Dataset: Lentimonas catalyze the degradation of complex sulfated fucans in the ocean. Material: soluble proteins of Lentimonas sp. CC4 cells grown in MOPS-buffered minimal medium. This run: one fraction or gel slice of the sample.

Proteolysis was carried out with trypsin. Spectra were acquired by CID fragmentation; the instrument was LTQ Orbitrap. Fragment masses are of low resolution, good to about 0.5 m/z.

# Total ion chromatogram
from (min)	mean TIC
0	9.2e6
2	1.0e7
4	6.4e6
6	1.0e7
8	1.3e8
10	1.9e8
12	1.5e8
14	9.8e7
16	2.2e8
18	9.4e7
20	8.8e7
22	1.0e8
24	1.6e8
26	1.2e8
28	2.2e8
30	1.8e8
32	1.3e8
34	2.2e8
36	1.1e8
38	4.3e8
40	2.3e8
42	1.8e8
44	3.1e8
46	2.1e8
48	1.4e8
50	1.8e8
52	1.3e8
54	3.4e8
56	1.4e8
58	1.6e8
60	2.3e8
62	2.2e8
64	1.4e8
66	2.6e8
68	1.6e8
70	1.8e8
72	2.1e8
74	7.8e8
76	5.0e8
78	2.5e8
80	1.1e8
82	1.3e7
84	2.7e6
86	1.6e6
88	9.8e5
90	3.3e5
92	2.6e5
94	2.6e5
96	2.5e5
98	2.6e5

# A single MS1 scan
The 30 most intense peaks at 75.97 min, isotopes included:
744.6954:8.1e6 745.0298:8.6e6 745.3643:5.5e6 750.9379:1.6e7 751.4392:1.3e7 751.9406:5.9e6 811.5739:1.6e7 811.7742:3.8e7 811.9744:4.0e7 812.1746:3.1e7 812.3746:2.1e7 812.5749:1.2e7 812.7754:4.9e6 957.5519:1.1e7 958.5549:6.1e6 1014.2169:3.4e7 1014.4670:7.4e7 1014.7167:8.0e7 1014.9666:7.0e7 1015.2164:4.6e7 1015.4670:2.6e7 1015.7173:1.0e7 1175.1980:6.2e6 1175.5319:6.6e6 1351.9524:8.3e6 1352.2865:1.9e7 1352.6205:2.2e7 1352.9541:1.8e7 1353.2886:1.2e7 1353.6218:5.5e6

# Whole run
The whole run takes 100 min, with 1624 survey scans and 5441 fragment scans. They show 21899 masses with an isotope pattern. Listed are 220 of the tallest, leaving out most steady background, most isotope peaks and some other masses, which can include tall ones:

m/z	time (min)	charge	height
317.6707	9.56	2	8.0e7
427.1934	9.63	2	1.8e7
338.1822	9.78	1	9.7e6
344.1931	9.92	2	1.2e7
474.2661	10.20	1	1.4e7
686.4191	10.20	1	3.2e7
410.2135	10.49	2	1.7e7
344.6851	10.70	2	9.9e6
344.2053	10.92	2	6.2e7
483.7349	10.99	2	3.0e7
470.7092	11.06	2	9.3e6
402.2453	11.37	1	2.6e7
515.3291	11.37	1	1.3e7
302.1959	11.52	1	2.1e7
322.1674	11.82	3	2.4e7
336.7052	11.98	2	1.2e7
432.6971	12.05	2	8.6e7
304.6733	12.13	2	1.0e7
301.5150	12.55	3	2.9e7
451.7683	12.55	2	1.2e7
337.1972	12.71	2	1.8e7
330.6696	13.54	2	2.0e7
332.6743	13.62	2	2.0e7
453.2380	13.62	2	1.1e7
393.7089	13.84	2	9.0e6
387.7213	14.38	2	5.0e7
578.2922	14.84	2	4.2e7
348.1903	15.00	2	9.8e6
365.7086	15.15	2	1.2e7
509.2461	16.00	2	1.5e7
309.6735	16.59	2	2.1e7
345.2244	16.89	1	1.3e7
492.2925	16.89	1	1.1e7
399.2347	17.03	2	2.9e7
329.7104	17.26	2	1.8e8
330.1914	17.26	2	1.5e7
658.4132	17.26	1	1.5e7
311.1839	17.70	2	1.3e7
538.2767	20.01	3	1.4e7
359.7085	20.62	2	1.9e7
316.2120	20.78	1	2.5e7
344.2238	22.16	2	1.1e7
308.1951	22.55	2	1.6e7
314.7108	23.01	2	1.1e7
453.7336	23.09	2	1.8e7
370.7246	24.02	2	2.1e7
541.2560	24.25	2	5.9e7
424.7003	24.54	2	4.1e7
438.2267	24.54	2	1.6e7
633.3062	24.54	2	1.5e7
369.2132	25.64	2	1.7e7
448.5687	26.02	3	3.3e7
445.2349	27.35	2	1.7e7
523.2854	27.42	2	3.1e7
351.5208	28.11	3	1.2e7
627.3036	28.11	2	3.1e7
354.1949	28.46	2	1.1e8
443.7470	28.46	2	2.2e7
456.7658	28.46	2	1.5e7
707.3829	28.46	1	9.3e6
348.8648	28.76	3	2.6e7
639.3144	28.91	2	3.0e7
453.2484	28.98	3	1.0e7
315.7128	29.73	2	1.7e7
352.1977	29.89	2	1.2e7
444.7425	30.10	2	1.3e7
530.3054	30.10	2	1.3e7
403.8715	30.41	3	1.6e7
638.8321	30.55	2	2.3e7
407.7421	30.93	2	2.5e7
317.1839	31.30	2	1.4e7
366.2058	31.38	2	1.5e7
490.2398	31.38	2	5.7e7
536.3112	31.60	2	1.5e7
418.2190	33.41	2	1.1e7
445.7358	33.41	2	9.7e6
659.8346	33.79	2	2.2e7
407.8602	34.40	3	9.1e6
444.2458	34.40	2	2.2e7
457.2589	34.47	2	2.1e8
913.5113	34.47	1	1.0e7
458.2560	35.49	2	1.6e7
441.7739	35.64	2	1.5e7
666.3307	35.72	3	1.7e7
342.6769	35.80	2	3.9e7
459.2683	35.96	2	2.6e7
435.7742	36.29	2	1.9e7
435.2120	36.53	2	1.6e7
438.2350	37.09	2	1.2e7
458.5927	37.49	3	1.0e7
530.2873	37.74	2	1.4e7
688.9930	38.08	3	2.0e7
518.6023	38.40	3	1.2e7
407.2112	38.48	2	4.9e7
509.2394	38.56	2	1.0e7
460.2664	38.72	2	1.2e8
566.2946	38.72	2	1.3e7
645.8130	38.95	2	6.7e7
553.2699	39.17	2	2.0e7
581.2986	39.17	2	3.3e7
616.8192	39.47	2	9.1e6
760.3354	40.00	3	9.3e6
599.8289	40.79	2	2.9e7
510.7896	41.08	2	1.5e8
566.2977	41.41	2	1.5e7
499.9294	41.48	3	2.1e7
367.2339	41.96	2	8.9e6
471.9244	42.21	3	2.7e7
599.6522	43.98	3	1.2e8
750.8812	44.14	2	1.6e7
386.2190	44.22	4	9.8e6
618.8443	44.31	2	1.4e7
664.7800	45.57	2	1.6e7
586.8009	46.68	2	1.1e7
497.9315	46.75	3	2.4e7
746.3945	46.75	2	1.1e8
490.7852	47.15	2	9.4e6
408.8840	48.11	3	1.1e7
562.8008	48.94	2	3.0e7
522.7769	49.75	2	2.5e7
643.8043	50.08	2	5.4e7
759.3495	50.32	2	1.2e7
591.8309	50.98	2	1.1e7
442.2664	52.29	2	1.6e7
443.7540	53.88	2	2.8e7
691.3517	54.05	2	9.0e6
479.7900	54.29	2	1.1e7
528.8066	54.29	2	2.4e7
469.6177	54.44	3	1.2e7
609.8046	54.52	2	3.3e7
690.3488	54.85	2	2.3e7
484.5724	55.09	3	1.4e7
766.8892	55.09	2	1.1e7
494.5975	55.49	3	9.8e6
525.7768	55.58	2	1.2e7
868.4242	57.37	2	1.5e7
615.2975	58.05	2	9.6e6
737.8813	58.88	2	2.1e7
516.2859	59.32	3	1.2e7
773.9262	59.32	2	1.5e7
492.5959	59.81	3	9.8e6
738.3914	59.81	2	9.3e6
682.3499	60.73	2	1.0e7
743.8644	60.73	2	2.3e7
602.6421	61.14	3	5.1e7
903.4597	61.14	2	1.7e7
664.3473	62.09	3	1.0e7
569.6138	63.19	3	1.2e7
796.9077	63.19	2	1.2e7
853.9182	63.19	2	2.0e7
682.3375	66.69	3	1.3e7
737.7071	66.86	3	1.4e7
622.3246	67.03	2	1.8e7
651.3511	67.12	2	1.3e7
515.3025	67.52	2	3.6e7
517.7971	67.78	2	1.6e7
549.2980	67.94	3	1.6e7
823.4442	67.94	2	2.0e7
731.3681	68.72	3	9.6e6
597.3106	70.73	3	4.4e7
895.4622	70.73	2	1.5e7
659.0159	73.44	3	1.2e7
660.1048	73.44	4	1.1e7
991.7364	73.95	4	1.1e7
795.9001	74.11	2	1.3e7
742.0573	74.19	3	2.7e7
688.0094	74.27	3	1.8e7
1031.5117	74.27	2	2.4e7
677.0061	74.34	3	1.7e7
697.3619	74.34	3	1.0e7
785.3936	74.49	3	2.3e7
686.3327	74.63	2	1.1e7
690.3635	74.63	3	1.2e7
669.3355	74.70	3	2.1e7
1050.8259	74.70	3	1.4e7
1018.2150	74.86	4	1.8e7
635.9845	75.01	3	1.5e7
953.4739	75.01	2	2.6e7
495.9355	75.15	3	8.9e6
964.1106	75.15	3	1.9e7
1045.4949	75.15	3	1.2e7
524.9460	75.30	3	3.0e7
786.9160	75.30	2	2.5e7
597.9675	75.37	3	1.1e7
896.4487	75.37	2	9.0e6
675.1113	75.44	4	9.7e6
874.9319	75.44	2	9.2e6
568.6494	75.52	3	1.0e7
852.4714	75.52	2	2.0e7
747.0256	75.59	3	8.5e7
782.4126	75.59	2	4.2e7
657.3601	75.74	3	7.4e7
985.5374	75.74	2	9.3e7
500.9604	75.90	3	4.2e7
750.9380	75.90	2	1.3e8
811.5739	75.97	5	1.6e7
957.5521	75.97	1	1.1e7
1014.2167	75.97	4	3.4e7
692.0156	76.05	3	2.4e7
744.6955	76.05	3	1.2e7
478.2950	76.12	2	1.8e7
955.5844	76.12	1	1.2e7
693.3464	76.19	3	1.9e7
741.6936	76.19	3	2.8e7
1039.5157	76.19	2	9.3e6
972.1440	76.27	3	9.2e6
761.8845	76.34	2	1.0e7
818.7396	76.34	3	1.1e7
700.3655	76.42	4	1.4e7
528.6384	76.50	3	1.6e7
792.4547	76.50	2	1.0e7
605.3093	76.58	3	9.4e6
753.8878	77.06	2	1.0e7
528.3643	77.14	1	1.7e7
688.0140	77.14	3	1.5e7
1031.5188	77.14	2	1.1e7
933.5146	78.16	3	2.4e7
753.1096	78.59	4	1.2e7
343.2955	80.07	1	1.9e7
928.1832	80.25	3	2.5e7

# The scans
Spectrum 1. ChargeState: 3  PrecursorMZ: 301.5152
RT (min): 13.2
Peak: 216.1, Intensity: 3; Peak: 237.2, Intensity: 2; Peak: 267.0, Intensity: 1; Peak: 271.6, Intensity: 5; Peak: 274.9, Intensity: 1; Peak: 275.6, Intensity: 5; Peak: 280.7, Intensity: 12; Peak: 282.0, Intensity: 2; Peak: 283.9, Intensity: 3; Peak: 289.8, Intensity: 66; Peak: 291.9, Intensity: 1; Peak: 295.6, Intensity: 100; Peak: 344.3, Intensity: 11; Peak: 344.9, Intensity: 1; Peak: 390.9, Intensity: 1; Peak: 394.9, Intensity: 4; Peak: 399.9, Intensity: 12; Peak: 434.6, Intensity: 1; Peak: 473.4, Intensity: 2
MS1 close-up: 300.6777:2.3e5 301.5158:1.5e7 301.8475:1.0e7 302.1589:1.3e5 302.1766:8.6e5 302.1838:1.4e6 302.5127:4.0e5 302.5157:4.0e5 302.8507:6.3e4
Peak assignments: y4 at 473.4, y6^2 at 344.3, y7^2 at 394.9, b2 at 216.1, precursor-18^3 at 295.6
ID: NTTIPTKK (strong, 95%)

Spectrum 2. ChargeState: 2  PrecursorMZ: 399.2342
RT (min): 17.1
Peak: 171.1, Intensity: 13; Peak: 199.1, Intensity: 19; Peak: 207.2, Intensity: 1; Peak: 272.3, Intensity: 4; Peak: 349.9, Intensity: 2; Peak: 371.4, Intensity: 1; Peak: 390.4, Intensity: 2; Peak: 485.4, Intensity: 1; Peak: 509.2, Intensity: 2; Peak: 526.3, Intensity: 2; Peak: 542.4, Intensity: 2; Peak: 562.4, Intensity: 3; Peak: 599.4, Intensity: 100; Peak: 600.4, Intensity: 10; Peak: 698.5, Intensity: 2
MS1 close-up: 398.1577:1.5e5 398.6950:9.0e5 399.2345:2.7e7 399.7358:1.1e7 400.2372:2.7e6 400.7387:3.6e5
Peak assignments: y2 at 272.3, y6 at 599.4, y7^2 at 349.9, b2 at 199.1, b6 at 526.3, a2 at 171.1, y6+i at 600.4
ID: VVGGNVPR (very strong, 99%)

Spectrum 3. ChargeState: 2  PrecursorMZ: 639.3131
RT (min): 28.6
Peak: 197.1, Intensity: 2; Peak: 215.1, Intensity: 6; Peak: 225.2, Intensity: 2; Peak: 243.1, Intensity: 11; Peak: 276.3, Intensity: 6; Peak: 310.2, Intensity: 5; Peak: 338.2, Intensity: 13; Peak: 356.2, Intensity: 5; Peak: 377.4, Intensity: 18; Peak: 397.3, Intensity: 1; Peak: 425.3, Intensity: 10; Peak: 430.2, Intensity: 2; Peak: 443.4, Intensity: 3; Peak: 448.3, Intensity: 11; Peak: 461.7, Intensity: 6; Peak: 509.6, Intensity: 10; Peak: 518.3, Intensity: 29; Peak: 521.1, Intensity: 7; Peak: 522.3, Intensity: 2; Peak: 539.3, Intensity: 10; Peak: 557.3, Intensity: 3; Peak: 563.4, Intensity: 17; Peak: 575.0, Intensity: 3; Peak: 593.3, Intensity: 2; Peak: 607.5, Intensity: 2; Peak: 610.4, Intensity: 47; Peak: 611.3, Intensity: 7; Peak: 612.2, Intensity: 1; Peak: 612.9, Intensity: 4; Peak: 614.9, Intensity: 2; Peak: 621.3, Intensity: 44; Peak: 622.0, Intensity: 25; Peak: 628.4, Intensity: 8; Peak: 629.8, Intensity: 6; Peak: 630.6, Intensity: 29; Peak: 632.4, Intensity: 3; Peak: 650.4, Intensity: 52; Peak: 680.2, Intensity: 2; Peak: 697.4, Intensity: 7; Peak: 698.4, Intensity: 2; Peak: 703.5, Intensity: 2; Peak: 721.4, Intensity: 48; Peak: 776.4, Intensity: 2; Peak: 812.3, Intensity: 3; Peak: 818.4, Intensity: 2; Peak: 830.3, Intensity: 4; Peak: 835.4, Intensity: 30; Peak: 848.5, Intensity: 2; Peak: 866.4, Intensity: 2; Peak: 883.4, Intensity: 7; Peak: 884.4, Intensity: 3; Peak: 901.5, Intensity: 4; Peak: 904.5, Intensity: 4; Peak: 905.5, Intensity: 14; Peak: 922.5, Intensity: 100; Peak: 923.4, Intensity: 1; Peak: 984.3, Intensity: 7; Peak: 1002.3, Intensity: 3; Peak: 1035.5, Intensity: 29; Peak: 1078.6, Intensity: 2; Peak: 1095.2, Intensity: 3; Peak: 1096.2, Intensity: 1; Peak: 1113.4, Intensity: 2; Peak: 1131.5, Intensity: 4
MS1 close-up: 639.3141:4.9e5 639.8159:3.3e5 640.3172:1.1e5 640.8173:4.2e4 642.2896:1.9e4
Peak assignments: y2 at 276.3, y3 at 377.4, y4 at 448.3, y5 at 563.4, y6 at 650.4, y7 at 721.4, y8 at 835.4, y9 at 922.5, y9^2 at 461.7, y10 at 1035.5, y10^2 at 518.3, y11^2 at 575.0, b2 at 243.1, b3 at 356.2, b4 at 443.4, b5 at 557.3, b6 at 628.4, b8 at 830.3, b9 at 901.5, b11 at 1131.5, y6-18 at 632.4, y7-18 at 703.5, y8-17 at 818.4, y9-18 at 904.5, y9-17 at 905.5, b2-18 at 225.2, b3-18 at 338.2, b4-18 at 425.3, b5-18 at 539.3, b6-18 at 610.4, b7-18 at 697.4, precursor-18^2 at 630.6, y9+i at 923.4
ID: ELISNASDATEK (very strong, 99%)

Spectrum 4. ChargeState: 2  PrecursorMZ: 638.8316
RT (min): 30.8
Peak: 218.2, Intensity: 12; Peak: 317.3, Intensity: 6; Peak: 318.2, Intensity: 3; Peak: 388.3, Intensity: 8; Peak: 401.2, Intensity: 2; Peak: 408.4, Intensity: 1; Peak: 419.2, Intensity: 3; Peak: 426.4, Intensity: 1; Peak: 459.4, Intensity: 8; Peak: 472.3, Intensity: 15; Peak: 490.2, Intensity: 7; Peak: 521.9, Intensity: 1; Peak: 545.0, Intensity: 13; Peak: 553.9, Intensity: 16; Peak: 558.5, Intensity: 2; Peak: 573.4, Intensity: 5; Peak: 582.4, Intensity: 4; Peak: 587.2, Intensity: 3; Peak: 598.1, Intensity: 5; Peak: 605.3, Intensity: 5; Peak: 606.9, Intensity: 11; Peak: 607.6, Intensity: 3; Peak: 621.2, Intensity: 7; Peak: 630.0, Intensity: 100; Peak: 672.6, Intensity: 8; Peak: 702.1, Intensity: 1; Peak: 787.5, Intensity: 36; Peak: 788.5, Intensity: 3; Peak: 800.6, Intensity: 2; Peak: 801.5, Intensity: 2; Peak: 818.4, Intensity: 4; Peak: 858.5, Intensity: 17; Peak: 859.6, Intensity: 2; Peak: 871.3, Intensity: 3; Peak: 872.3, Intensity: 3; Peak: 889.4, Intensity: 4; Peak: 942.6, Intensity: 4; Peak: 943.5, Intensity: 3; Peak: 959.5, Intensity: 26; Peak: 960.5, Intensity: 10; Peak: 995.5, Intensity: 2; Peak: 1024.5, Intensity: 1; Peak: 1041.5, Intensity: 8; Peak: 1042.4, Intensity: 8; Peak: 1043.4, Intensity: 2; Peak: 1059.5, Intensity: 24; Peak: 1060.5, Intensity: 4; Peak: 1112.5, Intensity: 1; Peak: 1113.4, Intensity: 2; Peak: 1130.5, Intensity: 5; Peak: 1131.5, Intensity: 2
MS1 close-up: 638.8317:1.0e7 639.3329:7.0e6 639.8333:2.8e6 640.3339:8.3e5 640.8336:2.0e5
Peak assignments: y2 at 218.2, y3 at 317.3, y4 at 388.3, y5 at 459.4, y6 at 558.5, y7 at 672.6, y8 at 787.5, y9 at 858.5, y10 at 959.5, y11^2 at 553.9, y12^2 at 582.4, b3 at 318.2, b4 at 419.2, b5 at 490.2, b6 at 605.3, b8 at 818.4, b9 at 889.4, b10 at 960.5, b11 at 1059.5, b12 at 1130.5, y11-18^2 at 545.0, b4-18 at 401.2, b5-18 at 472.3, b6-18 at 587.2, b9-18 at 871.3, b9-17 at 872.3, b11-18 at 1041.5, b12-18 at 1112.5, precursor-18^2 at 630.0, y8+i at 788.5, y9+i at 859.6, b11+i at 1060.5, b12+i at 1131.5
ID: LGM(ox)TADNVAAVAK (very strong, 99%)

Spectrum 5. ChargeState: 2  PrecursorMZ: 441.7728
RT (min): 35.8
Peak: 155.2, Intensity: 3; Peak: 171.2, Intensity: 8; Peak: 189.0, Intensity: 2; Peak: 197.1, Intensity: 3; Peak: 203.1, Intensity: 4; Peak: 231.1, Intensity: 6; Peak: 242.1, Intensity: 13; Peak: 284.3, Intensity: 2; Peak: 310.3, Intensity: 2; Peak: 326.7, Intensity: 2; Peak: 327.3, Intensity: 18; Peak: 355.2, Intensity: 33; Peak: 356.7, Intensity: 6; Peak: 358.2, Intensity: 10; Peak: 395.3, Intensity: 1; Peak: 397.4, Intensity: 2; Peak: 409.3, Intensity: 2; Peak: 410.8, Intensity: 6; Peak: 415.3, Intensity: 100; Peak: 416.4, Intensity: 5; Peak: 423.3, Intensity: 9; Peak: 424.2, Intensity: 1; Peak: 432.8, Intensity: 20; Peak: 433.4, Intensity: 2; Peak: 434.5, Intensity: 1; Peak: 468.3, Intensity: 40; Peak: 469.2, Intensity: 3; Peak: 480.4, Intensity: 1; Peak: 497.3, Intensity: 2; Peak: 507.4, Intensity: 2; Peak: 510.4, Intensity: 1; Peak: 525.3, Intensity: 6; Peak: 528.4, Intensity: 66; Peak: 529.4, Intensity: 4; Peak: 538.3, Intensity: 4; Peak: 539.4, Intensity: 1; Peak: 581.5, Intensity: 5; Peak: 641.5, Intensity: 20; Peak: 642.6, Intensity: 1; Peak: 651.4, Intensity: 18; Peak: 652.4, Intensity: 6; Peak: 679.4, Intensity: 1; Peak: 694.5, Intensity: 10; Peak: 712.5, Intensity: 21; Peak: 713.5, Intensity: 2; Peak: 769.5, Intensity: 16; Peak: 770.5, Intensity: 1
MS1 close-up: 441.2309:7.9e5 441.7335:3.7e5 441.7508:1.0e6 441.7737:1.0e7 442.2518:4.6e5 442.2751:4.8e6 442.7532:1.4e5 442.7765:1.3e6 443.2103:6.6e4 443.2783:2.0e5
Peak assignments: y4 at 358.2, y5 at 415.3, y6 at 528.4, y7 at 641.5, y8 at 712.5, y8^2 at 356.7, y9 at 769.5, b2 at 171.2, b3 at 242.1, b4 at 355.2, b5 at 468.3, b6 at 525.3, y8-18 at 694.5, a4 at 327.3, a8 at 651.4, precursor-18^2 at 432.8, y5+i at 416.4, b5+i at 469.2, y6+i at 529.4, y7+i at 642.6, y8+i at 713.5, y9+i at 770.5
ID: IGALIGPGGK (very strong, 99%)

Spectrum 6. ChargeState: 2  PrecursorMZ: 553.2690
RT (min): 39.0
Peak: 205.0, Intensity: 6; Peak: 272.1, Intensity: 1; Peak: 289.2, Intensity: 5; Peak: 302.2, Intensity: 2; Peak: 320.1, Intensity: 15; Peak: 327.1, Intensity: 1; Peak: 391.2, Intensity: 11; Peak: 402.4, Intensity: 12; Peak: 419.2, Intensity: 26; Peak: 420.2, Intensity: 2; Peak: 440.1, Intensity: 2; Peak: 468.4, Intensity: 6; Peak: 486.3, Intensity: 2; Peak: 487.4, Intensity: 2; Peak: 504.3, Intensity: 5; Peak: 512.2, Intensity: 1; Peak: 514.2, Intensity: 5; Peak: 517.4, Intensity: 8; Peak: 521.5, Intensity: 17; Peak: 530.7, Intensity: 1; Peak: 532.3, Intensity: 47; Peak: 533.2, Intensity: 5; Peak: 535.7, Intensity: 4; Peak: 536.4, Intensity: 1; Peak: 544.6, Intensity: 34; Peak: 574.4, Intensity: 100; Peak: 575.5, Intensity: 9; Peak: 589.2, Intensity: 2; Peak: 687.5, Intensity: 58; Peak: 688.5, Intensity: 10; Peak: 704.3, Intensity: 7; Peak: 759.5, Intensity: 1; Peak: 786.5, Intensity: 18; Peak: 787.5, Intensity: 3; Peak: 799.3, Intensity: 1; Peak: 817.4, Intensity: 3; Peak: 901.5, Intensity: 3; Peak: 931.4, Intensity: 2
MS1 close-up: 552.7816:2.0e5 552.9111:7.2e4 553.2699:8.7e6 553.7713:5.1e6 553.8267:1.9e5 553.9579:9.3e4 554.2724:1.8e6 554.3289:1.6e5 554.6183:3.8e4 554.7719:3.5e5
Peak assignments: y2 at 289.2, y3 at 402.4, y4 at 517.4, y5 at 574.4, y6 at 687.5, y7 at 786.5, y8 at 901.5, b2 at 205.0, b3 at 320.1, b4 at 419.2, b5 at 532.3, b6 at 589.2, b7 at 704.3, b8 at 817.4, b5-18 at 514.2, a4 at 391.2, a5 at 504.3, precursor-18^2 at 544.6, b4+i at 420.2, b5+i at 533.2, y5+i at 575.5, y6+i at 688.5, y7+i at 787.5
ID: M(ox)GDVIGDLNR (very strong, 99%)

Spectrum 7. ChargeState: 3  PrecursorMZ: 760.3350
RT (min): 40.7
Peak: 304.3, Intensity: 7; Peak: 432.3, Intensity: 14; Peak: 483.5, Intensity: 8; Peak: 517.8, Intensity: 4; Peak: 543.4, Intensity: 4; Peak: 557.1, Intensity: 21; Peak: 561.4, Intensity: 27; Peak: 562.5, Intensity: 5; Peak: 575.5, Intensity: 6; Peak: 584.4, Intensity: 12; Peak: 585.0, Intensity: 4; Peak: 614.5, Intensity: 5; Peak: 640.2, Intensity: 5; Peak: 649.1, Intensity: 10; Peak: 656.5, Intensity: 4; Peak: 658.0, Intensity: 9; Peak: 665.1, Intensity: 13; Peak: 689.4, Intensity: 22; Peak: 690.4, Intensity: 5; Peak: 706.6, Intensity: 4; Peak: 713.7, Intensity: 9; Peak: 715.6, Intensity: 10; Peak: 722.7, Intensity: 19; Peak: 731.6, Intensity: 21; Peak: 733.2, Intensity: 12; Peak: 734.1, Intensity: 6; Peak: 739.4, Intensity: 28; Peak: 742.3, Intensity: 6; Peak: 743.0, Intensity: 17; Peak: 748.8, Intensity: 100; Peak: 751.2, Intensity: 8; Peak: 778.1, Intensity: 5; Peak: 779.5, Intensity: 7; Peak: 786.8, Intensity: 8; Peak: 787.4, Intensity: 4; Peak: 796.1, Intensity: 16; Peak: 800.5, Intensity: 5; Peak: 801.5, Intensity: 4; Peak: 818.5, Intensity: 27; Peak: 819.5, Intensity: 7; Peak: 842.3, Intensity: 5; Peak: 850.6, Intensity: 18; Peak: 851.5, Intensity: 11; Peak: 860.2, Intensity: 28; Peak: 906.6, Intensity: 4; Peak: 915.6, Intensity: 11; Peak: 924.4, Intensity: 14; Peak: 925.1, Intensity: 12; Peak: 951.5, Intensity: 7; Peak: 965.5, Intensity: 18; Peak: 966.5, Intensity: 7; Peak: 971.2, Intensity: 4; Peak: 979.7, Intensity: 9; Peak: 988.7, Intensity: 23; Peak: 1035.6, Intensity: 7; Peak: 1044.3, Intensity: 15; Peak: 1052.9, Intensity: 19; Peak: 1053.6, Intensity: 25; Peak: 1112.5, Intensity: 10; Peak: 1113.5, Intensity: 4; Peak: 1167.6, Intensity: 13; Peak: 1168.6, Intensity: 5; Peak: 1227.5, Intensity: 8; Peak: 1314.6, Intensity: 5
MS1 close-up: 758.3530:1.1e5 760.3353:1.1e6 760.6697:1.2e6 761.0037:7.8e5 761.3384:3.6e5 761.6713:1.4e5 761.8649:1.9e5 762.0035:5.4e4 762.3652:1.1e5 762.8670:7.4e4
Peak assignments: y2 at 304.3, y3 at 432.3, y4 at 561.4, y5 at 689.4, y6 at 818.5, y7 at 965.5, y7^2 at 483.5, y8 at 1112.5, y8^2 at 557.1, y9 at 1227.5, y9^2 at 614.5, y10^2 at 665.1, y11^2 at 715.6, y12^2 at 751.2, b8 at 779.5, b9 at 850.6, b10 at 951.5, b12 at 1167.6, b12^2 at 584.4, b13 at 1314.6, b13^2 at 658.0, b14^2 at 731.6, b15^2 at 796.1, b16^2 at 860.2, b17^2 at 924.4, b18^2 at 988.7, b19^2 at 1052.9, y4-18 at 543.4, y6-18 at 800.5, b11-18^2 at 517.8, b12-18^2 at 575.5, b13-18^2 at 649.1, b17-18^2 at 915.6, b18-18^2 at 979.7, b14-18^2 or y19^3 at 722.7, y4+i at 562.5, y6+i at 819.5, b9+i at 851.5, y7+i at 966.5, y8+i at 1113.5, b12+i at 1168.6
ID: LGEVHDGAATTDFM(ox)EQEQER (very strong, 99%)

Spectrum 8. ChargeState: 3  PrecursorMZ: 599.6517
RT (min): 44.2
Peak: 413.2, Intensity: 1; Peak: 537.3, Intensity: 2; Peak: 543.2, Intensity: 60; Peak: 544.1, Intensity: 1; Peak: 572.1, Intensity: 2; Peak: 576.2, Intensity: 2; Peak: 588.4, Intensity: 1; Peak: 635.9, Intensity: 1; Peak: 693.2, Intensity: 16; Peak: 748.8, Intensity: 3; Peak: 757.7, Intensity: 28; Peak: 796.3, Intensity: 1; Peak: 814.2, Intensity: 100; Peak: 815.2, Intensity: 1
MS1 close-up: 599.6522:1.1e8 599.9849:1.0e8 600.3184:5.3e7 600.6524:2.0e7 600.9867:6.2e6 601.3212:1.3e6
Peak assignments: y13^2 at 693.2, y14^2 at 757.7, y15^2 at 814.2, y15^3 at 543.2, y16^3 at 576.2
ID: AVLENQEADAEALKAPK (strong, 90%)

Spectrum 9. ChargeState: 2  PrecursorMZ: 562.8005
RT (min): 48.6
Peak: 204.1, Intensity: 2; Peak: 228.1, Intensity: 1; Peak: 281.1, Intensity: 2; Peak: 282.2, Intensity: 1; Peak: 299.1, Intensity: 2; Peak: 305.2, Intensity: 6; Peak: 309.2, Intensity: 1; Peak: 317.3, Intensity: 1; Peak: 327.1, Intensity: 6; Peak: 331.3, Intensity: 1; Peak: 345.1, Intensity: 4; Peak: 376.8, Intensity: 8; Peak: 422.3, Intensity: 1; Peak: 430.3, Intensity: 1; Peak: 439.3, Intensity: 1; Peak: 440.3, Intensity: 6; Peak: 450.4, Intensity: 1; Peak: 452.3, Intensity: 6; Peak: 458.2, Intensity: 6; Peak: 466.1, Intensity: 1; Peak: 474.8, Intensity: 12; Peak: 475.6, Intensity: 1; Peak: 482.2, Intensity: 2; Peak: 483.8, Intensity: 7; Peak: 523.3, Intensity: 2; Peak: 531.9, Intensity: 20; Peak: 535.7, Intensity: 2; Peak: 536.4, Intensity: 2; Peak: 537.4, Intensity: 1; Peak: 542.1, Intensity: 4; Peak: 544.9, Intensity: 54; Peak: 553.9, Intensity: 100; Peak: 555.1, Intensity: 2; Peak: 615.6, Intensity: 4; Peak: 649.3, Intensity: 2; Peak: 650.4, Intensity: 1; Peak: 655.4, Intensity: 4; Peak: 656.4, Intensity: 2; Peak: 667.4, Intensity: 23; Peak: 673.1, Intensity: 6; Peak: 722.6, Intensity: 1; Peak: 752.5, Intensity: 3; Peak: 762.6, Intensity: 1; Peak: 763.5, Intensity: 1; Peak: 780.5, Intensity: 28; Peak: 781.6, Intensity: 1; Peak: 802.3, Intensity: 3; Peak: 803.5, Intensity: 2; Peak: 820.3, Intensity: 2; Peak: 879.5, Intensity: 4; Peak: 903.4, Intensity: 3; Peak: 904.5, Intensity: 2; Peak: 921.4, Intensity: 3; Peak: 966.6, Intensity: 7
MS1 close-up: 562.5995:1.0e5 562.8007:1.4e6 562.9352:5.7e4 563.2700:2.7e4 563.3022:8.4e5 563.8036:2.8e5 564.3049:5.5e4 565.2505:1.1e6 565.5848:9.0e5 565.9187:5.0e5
Peak assignments: y2 at 204.1, y3 at 305.2, y4 at 452.3, y6 at 667.4, y7 at 780.5, y8 at 879.5, y9 at 966.6, y9^2 at 483.8, b4 at 345.1, b5 at 458.2, b8 at 820.3, b9 at 921.4, y9-18^2 at 474.8, b4-18 at 327.1, b7-18 at 655.4, b8-18 at 802.3, b9-18 at 903.4, precursor-18^2 at 553.9, y7+i at 781.6
ID: GTSVLNTFTGK (very strong, 99%)

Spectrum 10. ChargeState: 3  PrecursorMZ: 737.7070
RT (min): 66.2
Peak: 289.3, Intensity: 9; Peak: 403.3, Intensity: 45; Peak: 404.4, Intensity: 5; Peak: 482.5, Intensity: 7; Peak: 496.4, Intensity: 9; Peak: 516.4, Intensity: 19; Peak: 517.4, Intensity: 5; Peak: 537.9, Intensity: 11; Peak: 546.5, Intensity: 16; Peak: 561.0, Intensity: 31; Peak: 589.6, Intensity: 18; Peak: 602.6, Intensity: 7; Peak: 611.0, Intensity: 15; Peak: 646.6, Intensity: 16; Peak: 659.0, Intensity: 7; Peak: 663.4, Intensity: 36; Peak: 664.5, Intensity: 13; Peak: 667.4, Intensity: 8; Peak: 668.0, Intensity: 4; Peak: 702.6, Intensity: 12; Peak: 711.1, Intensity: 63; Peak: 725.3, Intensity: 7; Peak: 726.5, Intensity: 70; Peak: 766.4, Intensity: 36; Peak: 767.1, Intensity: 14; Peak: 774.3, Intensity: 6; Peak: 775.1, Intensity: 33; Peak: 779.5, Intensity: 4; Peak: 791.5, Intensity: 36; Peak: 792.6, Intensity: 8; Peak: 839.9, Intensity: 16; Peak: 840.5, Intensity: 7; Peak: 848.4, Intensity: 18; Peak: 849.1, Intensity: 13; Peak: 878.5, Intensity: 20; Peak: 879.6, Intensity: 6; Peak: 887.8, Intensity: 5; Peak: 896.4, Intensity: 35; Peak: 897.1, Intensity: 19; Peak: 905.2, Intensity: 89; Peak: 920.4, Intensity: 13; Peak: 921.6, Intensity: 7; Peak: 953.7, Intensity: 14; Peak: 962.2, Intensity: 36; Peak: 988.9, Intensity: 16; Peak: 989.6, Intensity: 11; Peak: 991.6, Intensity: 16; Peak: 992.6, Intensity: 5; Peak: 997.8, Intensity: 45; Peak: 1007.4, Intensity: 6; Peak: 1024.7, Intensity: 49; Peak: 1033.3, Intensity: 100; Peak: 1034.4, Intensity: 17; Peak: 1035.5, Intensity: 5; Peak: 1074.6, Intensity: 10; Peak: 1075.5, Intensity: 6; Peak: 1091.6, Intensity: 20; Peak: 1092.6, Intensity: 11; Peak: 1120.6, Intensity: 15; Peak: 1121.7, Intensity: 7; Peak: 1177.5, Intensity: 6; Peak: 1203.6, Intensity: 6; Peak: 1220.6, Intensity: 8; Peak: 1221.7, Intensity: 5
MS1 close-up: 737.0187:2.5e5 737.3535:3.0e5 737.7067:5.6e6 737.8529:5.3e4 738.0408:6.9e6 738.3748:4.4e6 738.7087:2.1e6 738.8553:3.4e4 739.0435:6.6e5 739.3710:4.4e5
Peak assignments: y3 at 289.3, y4 at 403.3, y5 at 516.4, y6 at 663.4, y7 at 791.5, y8 at 920.4, y10 at 1091.6, y10^2 at 546.5, y11 at 1220.6, y11^2 at 611.0, y12^2 at 667.4, b7 at 779.5, b8 at 878.5, b9 at 991.6, b9^2 at 496.4, b10 at 1120.6, b10^2 at 561.0, b11 at 1177.5, b11^2 at 589.6, b12^2 at 646.6, b13^2 at 711.1, b14^2 at 775.1, b15^2 at 848.4, b16^2 at 905.2, b17^2 at 962.2, b18^2 at 997.8, b19^2 at 1033.3, y10-17 at 1074.6, y11-17 at 1203.6, y4+i at 404.4, y5+i at 517.4, y7+i at 792.6, b8+i at 879.6, y8+i at 921.6, b9+i at 992.6, y10-17+i at 1075.5, y10+i at 1092.6, b10+i at 1121.7, y11+i at 1221.7
ID: LGEHNIDVLEGNEQFINAAK (very strong, 99%)

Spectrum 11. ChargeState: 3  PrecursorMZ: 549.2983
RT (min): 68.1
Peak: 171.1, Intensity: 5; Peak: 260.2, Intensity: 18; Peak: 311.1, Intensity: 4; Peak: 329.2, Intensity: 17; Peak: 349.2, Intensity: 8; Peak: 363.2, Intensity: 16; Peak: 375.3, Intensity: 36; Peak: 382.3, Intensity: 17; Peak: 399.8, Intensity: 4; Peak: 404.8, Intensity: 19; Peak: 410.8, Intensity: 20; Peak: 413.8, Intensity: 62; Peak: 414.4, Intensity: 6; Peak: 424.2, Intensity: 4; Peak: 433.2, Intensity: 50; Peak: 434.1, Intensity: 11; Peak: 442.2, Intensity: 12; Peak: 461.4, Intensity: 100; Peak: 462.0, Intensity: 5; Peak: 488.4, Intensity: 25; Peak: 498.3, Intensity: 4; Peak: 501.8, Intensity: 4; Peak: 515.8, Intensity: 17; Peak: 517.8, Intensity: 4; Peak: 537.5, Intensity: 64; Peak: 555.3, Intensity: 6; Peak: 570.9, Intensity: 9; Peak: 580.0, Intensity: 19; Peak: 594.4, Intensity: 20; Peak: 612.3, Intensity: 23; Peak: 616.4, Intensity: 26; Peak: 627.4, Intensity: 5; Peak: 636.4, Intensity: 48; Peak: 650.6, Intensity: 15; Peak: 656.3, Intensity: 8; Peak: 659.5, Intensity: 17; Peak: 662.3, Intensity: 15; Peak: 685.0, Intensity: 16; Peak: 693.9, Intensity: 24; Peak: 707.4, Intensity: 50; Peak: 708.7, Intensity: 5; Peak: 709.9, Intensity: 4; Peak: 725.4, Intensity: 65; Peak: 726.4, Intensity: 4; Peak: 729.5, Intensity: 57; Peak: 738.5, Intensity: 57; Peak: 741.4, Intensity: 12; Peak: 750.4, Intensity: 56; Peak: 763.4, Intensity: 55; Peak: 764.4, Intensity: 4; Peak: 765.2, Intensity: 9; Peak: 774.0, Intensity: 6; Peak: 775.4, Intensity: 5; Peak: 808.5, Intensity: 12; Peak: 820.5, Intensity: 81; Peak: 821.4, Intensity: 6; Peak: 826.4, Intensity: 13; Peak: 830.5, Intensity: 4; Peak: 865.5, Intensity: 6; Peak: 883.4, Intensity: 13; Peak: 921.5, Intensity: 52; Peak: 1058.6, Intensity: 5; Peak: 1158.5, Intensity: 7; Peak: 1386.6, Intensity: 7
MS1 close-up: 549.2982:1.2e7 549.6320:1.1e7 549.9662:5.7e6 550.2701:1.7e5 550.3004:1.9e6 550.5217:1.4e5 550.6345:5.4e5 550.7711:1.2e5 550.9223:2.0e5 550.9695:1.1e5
Peak assignments: y2 at 260.2, y3 at 375.3, y4 at 488.4, y5 at 616.4, y6 at 763.4, y6^2 at 382.3, y7 at 820.5, y7^2 at 410.8, y8 at 921.5, y8^2 at 461.4, y9^2 at 517.8, b6 at 555.3, b7 at 612.3, b8 at 725.4, b8^2 at 363.2, b9 at 826.4, b9^2 at 413.8, b10 at 883.4, b10^2 at 442.2, b11^2 at 515.8, b12 at 1158.5, b12^2 at 580.0, b13^2 at 636.4, b15^2 at 750.4, b7-18 at 594.4, b8-18 at 707.4, b9-18 at 808.5, b9-18^2 at 404.8, b10-18 at 865.5, b10-18^2 at 433.2, b12-18^2 at 570.9, b13-18^2 at 627.4, b14-18^2 at 685.0, b15-18^2 at 741.4, b14^2 or y13-18^2 at 693.9, b8+i at 726.4, y6+i at 764.4, y7+i at 821.4
ID: IAGTPDGITGFQLDLK (very strong, 99%)

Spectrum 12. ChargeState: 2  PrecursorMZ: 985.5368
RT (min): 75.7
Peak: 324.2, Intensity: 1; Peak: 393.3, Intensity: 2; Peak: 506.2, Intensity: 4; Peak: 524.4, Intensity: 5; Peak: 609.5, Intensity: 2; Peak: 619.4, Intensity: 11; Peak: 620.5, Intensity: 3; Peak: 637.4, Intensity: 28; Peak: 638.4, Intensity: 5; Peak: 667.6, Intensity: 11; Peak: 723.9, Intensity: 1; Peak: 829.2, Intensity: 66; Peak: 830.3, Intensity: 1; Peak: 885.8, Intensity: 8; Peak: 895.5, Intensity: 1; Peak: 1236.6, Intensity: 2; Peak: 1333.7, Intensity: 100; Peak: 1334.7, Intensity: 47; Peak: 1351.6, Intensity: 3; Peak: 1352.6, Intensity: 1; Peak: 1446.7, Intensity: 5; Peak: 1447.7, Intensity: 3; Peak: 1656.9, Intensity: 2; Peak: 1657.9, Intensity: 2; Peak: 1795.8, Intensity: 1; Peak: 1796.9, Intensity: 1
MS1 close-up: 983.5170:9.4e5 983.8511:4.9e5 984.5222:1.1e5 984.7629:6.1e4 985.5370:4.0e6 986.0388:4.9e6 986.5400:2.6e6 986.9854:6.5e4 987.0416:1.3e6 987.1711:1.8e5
Peak assignments: y7 at 895.5, y10 at 1236.6, y11 at 1333.7, y11^2 at 667.6, y12 at 1446.7, y14 at 1656.9, y14^2 at 829.2, y15^2 at 885.8, b5 at 524.4, b6 at 637.4, b12 at 1351.6, b4-18 at 393.3, a6 at 609.5, b6-18 or y5 at 619.4, b6+i at 638.4, y11+i at 1334.7, b12+i at 1352.6, y12+i at 1447.7, y14+i at 1657.9
ID: SLLPILPPEDEFPYAIR (very strong, 99%)

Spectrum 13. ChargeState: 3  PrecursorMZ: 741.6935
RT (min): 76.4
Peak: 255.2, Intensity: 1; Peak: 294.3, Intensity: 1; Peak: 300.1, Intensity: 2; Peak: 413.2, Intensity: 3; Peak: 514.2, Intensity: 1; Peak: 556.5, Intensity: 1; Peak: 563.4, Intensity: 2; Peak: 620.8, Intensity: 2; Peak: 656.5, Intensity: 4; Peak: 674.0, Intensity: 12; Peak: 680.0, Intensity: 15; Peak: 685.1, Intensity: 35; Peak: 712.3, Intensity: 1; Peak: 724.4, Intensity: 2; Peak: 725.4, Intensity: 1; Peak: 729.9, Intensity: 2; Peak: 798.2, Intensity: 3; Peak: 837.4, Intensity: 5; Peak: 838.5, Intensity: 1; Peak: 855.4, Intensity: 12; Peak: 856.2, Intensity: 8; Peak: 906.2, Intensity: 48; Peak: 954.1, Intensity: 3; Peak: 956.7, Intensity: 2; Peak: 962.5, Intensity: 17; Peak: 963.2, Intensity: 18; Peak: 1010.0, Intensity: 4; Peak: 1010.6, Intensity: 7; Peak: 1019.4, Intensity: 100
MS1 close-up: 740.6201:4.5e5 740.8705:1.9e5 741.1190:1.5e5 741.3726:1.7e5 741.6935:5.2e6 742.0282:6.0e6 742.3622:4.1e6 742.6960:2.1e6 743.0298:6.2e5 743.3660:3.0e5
Peak assignments: y10^2 at 620.8, y11^2 at 656.5, y12^2 at 685.1, y14^2 at 798.2, y16^2 at 906.2, y17^2 at 962.5, y18^2 at 1019.4, y18^3 at 680.0, b3 at 300.1, b4 at 413.2, b5 at 514.2, y18-18^2 at 1010.0, b7-18 at 724.4, b8-18 at 837.4, b8 or y15^2 at 855.4, b7-18+i at 725.4, b8-18+i at 838.5
ID: SVILTDILGAEDHFGDMDFK (very strong, 99%)

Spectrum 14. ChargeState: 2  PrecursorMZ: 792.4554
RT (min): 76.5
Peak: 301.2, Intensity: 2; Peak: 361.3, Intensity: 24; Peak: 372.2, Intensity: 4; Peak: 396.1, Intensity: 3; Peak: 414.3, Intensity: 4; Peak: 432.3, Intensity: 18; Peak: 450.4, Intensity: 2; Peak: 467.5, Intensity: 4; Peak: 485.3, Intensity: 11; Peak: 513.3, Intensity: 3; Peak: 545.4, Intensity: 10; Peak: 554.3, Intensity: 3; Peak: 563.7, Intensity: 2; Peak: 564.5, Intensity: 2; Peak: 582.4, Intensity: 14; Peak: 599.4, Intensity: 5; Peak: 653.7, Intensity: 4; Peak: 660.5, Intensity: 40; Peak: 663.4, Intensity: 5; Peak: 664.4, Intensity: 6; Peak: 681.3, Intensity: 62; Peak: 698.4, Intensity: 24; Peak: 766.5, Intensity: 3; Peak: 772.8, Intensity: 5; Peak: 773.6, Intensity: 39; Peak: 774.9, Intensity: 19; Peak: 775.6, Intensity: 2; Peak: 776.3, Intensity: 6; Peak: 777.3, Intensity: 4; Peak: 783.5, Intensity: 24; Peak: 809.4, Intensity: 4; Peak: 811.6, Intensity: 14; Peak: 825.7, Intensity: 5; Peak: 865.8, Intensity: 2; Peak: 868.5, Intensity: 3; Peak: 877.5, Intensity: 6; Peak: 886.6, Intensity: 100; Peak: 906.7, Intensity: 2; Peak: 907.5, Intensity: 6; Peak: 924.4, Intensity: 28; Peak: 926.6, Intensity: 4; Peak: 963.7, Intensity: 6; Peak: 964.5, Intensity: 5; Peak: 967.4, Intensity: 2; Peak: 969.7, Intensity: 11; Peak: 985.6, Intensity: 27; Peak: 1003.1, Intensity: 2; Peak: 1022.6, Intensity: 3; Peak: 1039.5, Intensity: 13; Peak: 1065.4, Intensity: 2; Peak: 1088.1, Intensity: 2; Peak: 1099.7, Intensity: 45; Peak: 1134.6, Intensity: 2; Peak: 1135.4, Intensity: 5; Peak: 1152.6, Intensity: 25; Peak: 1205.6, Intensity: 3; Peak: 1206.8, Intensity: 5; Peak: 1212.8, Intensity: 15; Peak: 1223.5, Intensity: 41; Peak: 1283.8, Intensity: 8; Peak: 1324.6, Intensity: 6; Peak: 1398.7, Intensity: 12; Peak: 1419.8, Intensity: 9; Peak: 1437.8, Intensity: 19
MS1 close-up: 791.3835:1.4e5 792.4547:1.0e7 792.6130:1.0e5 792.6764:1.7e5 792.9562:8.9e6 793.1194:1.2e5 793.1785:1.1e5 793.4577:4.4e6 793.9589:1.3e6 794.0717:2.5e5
Peak assignments: y3 at 361.3, y4 at 432.3, y5 at 545.4, y6 at 660.5, y7 at 773.6, y8 at 886.6, y9 at 985.6, y10 at 1099.7, y11 at 1212.8, y12 at 1283.8, y13 at 1398.7, b3 at 301.2, b4 at 372.2, b5 at 485.3, b6 at 599.4, b7 at 698.4, b8 at 811.6, b9 at 924.4, b10 at 1039.5, b11 at 1152.6, b12 at 1223.5, b13 at 1324.6, b14 at 1437.8, y4-18 at 414.3, y8-18 at 868.5, b6-17 at 582.4, b7-17 at 681.3, b9-18 at 906.7, b9-17 at 907.5, b10-17 at 1022.6, b11-18 at 1134.6, b12-18 at 1205.6, b14-18 at 1419.8, precursor-18^2 at 783.5
ID: GQN(deam)ALNVLLDIATLK (strong, 90%); GQ(deam)NALNVLLDIATLK (very weak, 5%)
Too few site-determining ions to place the modification firmly.

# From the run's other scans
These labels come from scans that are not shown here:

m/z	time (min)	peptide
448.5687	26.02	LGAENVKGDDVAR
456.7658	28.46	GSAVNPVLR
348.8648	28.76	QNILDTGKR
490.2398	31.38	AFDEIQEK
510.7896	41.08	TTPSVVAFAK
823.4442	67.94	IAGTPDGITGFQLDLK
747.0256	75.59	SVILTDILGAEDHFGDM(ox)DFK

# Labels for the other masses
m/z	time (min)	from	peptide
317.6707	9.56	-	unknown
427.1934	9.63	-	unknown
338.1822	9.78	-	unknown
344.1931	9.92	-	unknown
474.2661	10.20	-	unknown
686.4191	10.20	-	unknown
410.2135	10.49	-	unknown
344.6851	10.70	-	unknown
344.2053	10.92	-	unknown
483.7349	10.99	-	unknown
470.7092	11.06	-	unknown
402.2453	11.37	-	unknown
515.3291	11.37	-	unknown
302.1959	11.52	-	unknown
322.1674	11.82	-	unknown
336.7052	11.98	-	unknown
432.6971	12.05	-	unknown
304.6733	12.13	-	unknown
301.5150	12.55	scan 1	NTTIPTKK
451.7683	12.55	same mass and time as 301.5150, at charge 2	NTTIPTKK
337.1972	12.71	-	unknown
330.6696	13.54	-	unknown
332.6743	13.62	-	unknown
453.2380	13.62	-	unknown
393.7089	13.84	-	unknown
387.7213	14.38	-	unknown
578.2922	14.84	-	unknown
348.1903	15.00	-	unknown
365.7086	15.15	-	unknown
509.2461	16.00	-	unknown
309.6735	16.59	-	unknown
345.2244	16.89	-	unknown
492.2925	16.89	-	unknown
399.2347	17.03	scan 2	VVGGNVPR
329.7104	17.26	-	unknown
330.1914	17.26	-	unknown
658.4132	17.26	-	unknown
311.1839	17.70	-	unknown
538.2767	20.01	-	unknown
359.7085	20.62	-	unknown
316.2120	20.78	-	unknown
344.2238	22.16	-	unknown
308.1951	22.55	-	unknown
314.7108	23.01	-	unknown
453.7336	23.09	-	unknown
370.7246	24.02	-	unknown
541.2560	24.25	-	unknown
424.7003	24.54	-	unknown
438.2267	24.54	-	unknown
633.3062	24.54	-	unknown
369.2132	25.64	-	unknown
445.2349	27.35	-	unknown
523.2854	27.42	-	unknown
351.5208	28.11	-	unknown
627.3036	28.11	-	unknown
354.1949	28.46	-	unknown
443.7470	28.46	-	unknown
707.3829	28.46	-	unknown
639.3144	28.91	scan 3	ELISNASDATEK
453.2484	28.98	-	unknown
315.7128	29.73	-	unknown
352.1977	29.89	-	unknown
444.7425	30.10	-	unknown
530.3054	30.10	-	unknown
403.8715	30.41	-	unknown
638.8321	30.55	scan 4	LGM(ox)TADNVAAVAK
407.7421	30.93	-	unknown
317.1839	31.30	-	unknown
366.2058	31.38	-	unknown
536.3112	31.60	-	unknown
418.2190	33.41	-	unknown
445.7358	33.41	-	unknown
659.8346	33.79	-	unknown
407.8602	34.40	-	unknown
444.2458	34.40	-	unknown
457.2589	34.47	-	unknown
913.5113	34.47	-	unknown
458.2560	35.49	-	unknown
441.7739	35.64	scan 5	IGALIGPGGK
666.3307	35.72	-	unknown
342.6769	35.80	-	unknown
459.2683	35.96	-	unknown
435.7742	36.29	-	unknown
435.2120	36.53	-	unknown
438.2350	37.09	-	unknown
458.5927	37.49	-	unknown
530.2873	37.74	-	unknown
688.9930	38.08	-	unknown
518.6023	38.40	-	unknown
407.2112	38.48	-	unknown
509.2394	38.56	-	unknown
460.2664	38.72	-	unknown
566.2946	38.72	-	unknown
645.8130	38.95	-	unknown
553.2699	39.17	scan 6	M(ox)GDVIGDLNR
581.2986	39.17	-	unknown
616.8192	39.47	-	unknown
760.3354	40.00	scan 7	LGEVHDGAATTDFM(ox)EQEQER
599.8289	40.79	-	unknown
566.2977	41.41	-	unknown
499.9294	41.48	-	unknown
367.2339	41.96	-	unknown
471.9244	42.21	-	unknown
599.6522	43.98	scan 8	AVLENQEADAEALKAPK
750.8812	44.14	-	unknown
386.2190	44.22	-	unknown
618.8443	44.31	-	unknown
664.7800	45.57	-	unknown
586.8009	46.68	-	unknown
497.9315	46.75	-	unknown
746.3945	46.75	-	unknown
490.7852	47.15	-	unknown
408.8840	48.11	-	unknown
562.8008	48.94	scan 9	GTSVLNTFTGK
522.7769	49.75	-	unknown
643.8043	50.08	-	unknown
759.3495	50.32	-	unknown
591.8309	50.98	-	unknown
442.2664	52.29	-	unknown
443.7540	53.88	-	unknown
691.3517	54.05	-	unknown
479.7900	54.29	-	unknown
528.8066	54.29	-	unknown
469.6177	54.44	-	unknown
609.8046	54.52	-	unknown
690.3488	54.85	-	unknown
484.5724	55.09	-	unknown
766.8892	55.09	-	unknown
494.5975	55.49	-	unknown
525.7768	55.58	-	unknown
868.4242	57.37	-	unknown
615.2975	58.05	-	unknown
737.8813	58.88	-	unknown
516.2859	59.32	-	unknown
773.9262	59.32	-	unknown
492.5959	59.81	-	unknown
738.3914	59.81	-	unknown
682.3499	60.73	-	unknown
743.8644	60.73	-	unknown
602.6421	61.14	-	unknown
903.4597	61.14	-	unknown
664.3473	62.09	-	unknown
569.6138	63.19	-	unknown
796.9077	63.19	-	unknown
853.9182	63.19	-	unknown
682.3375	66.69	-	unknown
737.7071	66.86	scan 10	LGEHNIDVLEGNEQFINAAK
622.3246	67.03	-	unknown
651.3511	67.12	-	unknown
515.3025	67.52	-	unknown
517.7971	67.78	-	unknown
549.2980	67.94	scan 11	IAGTPDGITGFQLDLK
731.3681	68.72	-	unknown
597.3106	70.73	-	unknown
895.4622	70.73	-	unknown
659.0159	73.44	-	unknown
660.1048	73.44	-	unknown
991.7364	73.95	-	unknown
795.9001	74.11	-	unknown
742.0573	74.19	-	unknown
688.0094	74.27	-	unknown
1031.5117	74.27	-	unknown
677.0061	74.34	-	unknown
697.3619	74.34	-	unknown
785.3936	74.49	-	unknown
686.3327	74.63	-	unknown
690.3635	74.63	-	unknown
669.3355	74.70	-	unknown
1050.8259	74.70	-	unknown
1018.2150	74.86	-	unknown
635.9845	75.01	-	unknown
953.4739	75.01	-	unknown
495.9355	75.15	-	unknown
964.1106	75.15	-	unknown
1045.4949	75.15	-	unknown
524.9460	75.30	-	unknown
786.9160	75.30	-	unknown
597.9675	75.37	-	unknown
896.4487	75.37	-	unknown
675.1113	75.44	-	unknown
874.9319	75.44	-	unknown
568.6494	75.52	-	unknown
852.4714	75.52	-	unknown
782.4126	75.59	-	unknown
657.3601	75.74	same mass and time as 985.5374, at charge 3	SLLPILPPEDEFPYAIR
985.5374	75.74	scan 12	SLLPILPPEDEFPYAIR
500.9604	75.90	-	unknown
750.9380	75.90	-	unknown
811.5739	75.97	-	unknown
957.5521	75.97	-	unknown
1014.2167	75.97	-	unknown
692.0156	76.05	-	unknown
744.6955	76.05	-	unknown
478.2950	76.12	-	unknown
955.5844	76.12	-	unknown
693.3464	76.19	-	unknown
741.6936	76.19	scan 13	SVILTDILGAEDHFGDMDFK
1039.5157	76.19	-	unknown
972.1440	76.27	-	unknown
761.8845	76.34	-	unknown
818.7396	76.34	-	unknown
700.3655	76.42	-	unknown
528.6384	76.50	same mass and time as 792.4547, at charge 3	GQN(deam)ALNVLLDIATLK (site uncertain)
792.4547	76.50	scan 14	GQN(deam)ALNVLLDIATLK (site uncertain)
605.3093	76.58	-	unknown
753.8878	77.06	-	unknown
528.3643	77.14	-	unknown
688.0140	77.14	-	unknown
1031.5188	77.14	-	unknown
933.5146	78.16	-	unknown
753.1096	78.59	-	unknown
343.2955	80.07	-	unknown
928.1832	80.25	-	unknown